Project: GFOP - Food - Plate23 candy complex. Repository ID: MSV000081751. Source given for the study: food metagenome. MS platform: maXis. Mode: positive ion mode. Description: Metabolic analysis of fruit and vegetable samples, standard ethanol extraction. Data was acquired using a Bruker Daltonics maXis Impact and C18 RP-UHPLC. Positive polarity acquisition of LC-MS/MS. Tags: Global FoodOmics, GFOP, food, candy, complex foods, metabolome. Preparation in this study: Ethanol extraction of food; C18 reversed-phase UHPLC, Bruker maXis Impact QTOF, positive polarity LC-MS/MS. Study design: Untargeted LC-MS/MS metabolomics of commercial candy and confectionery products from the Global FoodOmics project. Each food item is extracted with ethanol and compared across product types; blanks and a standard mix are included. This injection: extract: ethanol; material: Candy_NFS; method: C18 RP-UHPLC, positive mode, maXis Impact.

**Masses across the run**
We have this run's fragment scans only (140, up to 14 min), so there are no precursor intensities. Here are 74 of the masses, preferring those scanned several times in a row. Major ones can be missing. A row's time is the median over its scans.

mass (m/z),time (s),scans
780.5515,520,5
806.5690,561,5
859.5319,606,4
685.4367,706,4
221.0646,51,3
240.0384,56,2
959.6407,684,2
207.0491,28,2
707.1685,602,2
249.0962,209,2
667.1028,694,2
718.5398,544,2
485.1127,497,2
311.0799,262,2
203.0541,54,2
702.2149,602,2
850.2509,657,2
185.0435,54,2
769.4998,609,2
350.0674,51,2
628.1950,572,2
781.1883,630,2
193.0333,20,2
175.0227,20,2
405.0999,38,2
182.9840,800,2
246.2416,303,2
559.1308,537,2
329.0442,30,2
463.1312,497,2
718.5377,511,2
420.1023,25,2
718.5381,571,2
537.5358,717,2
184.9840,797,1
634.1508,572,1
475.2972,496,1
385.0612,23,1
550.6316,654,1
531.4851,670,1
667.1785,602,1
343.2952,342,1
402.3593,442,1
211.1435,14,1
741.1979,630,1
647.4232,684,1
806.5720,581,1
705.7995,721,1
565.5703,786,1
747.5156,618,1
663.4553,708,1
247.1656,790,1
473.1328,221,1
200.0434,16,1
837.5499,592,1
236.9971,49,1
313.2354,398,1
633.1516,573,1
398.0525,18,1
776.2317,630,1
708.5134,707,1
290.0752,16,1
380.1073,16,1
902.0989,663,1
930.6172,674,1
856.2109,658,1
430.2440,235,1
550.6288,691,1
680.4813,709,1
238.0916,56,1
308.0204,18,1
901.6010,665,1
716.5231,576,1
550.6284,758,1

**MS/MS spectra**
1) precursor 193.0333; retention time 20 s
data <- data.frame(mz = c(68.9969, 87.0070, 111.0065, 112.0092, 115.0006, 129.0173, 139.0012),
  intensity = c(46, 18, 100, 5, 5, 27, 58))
[M+H]+, C6H8O7, O=C(O)CC(O)(CC(=O)O)C(=O)O, Citric acid [level 2].
Peaks: m/z 129.0173 C5H5O4+ loss of CH2O2 + H2O | m/z 111.0065 C5H3O3+ | m/z 87.0070 C3H3O3+ | m/z 68.9969 C3HO2+

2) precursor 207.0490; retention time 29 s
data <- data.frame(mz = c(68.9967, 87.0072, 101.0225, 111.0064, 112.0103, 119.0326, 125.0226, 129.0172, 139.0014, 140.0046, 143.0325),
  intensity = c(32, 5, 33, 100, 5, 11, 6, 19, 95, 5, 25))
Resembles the [M+H]+ spectrum of Citric acid (O=C(O)CC(O)(CC(=O)O)C(=O)O, m/z 193.0343); the precursor differs by +CH2. Likely C7H10O7, observed as [M+H]+. The link is tentative.
Peaks: m/z 143.0325 C6H7O4+ loss of CH2O2 + H2O | m/z 129.0172 C5H5O4+ loss of C2H6O3 | m/z 125.0226 C6H5O3+ | m/z 111.0064 C5H3O3+ | m/z 101.0225 C4H5O3+ | m/z 87.0072 C3H3O3+ | m/z 68.9967 C3HO2+

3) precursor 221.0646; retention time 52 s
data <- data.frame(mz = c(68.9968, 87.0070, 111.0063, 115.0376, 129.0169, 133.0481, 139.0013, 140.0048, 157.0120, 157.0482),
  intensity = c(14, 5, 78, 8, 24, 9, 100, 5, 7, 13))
C8H13O7+; most likely C8H12O7 as [M+H]+. No structure assigned. Estimated probability 1.00.
Chance of each structure for C8H12O7 [M+H]+: 2-(2-ethoxy-2-oxoethyl)-2-hydroxybutanedioic acid, CCOC(=O)CC(O)(CC(=O)O)C(=O)O 40% | Citronensauredimethylester, COC(=O)CC(O)(CC(=O)OC)C(=O)O 4% | 3-ethoxycarbonyl-3-hydroxypentanedioic acid, CCOC(=O)C(O)(CC(=O)O)CC(=O)O 3% | other 53%
Peaks: m/z 157.0482 C7H9O4+ loss of CH2O2 + H2O | m/z 157.0120 C6H5O5+ | m/z 133.0481 C5H9O4+ loss of C3H4O3 | m/z 129.0169 C5H5O4+ loss of C3H8O3 | m/z 115.0376 C5H7O3+ | m/z 111.0063 C5H3O3+ | m/z 87.0070 C3H3O3+ | m/z 68.9968 C3HO2+

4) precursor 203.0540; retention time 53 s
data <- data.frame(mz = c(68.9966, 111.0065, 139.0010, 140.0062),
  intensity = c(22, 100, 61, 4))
Appears at about the same time as scan 3, and the two masses fit one molecule, C8H12O7, as [M+H]+ there and [M+H-H2O]+ here. The ion is then C8H11O6+.
Peaks: m/z 111.0065 C5H3O3+ loss of C3H8O3 | m/z 68.9966 C3HO2+

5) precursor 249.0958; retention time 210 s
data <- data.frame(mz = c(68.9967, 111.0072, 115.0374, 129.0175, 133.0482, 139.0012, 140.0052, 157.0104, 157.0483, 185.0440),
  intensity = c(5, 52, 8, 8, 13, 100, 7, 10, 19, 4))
C10H17O7+; most likely C10H16O7 as [M+H]+. No structure assigned. Much of the strong signal is not assigned to this ion.

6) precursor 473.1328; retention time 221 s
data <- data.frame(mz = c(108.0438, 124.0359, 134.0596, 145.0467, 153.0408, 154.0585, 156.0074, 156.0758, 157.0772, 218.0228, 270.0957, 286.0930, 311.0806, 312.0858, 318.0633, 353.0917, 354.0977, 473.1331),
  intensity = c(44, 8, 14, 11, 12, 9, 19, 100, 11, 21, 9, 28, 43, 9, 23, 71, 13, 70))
C18H25N4O9S+; most likely C18H24N4O9S as [M+H]+. No structure assigned. Estimated probability 0.98.
Chance of each structure for C18H24N4O9S [M+H]+: COc1cc(NS(=O)(=O)c2ccc(NC3OC(CO)C(O)C(O)C3O)cc2)nc(OC)n1 (in silico) 18% | other 82%
Peaks: m/z 473.1331 C18H25N4O9S+ (precursor) | m/z 318.0633 C12H16NO7S+ | m/z 311.0806 C12H15N4O4S+ | m/z 270.0957 C12H16NO6+ | m/z 156.0758 C6H10N3O2+ | m/z 153.0408 C5H5N4O2+ | m/z 134.0596 C8H8NO+ | m/z 108.0438 C6H6NO+

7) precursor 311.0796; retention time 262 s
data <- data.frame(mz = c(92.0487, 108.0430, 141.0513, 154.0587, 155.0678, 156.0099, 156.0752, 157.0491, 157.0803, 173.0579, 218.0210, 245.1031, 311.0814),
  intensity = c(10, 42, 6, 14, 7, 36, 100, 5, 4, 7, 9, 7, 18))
Likely Sulfadimethoxine, COc1cc(NS(=O)(=O)c2ccc(N)cc2)nc(OC)n1 (C12H14N4O4S, [M+H]+). Much of the strong signal is not assigned to this ion.

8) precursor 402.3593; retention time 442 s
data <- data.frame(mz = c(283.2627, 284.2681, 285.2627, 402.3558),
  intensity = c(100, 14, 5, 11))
Likely 2-hexadecanoyloxyethyl-bis(2-hydroxyethyl)-methylazanium, CCCCCCCCCCCCCCCC(=O)OCC[N+](C)(CCO)CCO or a close isomer (C23H48NO4, [M]+). Estimated probability 0.70.
Peaks: m/z 402.3558 C23H48NO4+ (precursor) | m/z 283.2627 C18H35O2+

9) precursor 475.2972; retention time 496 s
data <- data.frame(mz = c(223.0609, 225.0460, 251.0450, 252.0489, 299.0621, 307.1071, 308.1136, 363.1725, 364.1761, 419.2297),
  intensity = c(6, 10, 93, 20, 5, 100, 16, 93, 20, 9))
C28H44O4P+; most likely C28H43O4P as [M+H]+. No structure assigned. Estimated probability 0.90. Class: Organic phosphoric acids and derivatives.
Peaks: m/z 363.1725 C20H28O4P+ | m/z 307.1071 C16H20O4P+ | m/z 251.0450 C12H12O4P+

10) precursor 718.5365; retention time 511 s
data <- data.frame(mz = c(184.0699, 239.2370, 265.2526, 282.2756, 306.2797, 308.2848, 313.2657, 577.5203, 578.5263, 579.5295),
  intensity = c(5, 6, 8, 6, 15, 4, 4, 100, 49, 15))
phosphatidylethanolamine; PE 34:1; C39H76NO8P; [M+H]+.
Peaks: m/z 577.5203 C37H69O4+ | m/z 306.2797 C20H36NO+ | m/z 265.2526 C18H33O+ | m/z 239.2370 C16H31O+

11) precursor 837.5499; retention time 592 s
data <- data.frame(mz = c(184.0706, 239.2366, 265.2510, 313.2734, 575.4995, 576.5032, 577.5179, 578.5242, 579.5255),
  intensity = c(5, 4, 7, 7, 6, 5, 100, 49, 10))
C43H82O13P+; most likely C43H81O13P as [M+H]+. No structure assigned. Estimated probability 0.99.
Peaks: m/z 577.5179 C37H69O4+ | m/z 575.4995 C37H67O4+ | m/z 313.2734 C19H37O3+ | m/z 265.2510 C18H33O+ | m/z 239.2366 C16H31O+

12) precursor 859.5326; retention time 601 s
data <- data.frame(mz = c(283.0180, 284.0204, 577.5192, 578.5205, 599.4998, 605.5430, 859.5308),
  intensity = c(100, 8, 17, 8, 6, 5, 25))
C43H81NaO13P+; most likely C43H81O13P as [M+Na]+. No structure assigned. Estimated probability 0.97.
Peaks: m/z 859.5308 C43H81NaO13P+ (precursor) | m/z 577.5192 C37H69O4+ | m/z 283.0180 C6H13NaO9P+

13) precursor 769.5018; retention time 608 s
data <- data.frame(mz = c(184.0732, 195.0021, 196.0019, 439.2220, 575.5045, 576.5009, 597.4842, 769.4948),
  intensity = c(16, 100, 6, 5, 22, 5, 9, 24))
C40H75NaO10P+; most likely C40H75O10P as [M+Na]+. No structure assigned. Estimated probability 0.86.
Peaks: m/z 769.4948 C40H75NaO10P+ (precursor) | m/z 575.5045 C37H67O4+ | m/z 439.2220 C21H37NaO6P+ | m/z 195.0021 C3H9NaO6P+

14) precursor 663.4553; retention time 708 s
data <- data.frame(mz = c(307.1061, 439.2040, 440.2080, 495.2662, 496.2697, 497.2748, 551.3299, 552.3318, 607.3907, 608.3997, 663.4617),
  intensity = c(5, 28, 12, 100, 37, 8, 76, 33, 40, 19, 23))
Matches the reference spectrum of Tris(2,4-di-tert-butylphenyl)phosphate. Formula C42H63O4P, ion [M+H]+, structure CC(C)(C)c1cc(C(C)(C)C)ccc1OP(=O)(Oc1ccc(C(C)(C)C)cc1C(C)(C)C)Oc1ccc(C(C)(C)C)cc1C(C)(C)C.
Peaks: m/z 608.3997 C38H57O4P+• | m/z 607.3907 C38H56O4P+ loss of C4H8 | m/z 551.3299 C34H48O4P+ | m/z 495.2662 C30H40O4P+ | m/z 439.2040 C26H32O4P+

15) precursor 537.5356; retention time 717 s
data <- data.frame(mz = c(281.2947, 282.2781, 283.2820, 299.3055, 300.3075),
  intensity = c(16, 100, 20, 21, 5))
Tentatively N-[2-(hexadecanoylamino)ethyl]hexadecanamide, CCCCCCCCCCCCCCCC(=O)NCCNC(=O)CCCCCCCCCCCCCCC or a related isomer (C34H68N2O2, [M+H]+). Estimated probability 0.68.
Peaks: m/z 299.3055 C18H39N2O+ | m/z 282.2781 C18H36NO+ | m/z 281.2947 C18H37N2+

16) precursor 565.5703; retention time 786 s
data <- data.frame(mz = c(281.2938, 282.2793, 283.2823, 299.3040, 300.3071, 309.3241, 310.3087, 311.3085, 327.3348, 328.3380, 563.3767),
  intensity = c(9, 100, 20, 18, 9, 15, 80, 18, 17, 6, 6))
Likely N-[2-(hexadecanoylamino)ethyl]octadecanamide, CCCCCCCCCCCCCCCCCC(=O)NCCNC(=O)CCCCCCCCCCCCCCC or a close isomer (C36H72N2O2, [M+H]+). Estimated probability 0.73.
Peaks: m/z 327.3348 C20H43N2O+ | m/z 310.3087 C20H40NO+ | m/z 309.3241 C20H41N2+ | m/z 299.3040 C18H39N2O+ | m/z 282.2793 C18H36NO+ | m/z 281.2938 C18H37N2+

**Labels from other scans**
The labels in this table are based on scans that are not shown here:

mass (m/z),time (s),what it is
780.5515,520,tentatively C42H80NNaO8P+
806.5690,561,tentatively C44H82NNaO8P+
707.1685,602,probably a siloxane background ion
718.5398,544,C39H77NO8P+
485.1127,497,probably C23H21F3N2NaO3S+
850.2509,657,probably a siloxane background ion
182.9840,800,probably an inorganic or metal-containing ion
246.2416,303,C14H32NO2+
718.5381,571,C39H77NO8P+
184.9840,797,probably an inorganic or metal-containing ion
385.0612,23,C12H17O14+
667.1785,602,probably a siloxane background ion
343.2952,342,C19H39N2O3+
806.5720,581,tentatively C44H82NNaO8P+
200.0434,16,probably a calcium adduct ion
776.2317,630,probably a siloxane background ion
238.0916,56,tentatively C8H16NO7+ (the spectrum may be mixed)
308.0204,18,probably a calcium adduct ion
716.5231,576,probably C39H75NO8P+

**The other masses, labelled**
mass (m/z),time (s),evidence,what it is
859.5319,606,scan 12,probably C43H81O13P [M+Na]+
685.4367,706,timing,"probably [M+Na]+ of the molecule that gives 663.4553 (putatively Tris(2,4-di-tert-butylphenyl)phosphate), usually a lab contaminant"
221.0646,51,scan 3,probably C8H12O7 [M+H]+
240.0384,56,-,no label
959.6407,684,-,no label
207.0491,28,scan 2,probably C7H10O7 [M+H]+
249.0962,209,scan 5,probably C10H16O7 [M+H]+ (the spectrum may be mixed)
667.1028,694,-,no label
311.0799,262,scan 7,"likely Sulfadimethoxine, C12H14N4O4S [M+H]+ (the spectrum may be mixed), often an added standard"
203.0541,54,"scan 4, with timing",probably [M+H-H2O]+ of the molecule that gives 221.0646 (C8H12O7)
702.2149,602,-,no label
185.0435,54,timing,probably [M+H-2H2O]+ of the molecule that gives 221.0646 (C8H12O7)
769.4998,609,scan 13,probably C40H75O10P [M+Na]+
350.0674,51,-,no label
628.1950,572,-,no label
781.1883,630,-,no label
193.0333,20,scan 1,"putatively Citric acid, C6H8O7 [M+H]+"
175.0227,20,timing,probably [M+H-H2O]+ of the molecule that gives 193.0333 (putatively Citric acid)
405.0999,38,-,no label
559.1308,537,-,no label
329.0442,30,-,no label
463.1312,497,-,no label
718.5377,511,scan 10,"PE 34:1, C39H76NO8P [M+H]+"
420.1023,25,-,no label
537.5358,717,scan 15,"tentatively N-[2-(hexadecanoylamino)ethyl]hexadecanamide or an isomer, C34H68N2O2 [M+H]+, usually a lab contaminant"
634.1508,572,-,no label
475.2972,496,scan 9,probably C28H43O4P [M+H]+
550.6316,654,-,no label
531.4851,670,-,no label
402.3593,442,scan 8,"likely 2-hexadecanoyloxyethyl-bis(2-hydroxyethyl)-methylazanium or an isomer, C23H48NO4 [M]+, usually a lab contaminant"
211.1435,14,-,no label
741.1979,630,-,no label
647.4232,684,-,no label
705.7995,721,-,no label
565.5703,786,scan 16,"likely N-[2-(hexadecanoylamino)ethyl]octadecanamide or an isomer, C36H72N2O2 [M+H]+, usually a lab contaminant"
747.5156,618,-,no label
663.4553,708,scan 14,"putatively Tris(2,4-di-tert-butylphenyl)phosphate, C42H63O4P [M+H]+, usually a lab contaminant"
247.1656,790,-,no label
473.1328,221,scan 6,probably C18H24N4O9S [M+H]+
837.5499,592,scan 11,probably C43H81O13P [M+H]+
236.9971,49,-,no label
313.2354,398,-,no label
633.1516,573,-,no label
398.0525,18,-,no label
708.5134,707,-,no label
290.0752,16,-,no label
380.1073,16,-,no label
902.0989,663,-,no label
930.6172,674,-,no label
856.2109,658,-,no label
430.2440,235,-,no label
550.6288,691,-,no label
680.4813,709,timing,"probably [M+NH4]+ of the molecule that gives 663.4553 (putatively Tris(2,4-di-tert-butylphenyl)phosphate), usually a lab contaminant"
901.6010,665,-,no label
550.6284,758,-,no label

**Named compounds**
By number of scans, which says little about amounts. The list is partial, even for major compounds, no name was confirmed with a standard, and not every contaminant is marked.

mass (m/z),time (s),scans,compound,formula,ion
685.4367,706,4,"putatively Tris(2,4-di-tert-butylphenyl)phosphate, usually a lab contaminant",C42H63O4P,probably [M+Na]+
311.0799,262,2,"likely Sulfadimethoxine (the spectrum may be mixed), often an added standard",C12H14N4O4S,[M+H]+
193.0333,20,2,putatively Citric acid,C6H8O7,[M+H]+
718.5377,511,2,PE 34:1,C39H76NO8P,[M+H]+
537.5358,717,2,"tentatively N-[2-(hexadecanoylamino)ethyl]hexadecanamide or an isomer, usually a lab contaminant",C34H68N2O2,[M+H]+
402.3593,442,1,"likely 2-hexadecanoyloxyethyl-bis(2-hydroxyethyl)-methylazanium or an isomer, usually a lab contaminant",C23H48NO4,[M]+
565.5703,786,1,"likely N-[2-(hexadecanoylamino)ethyl]octadecanamide or an isomer, usually a lab contaminant",C36H72N2O2,[M+H]+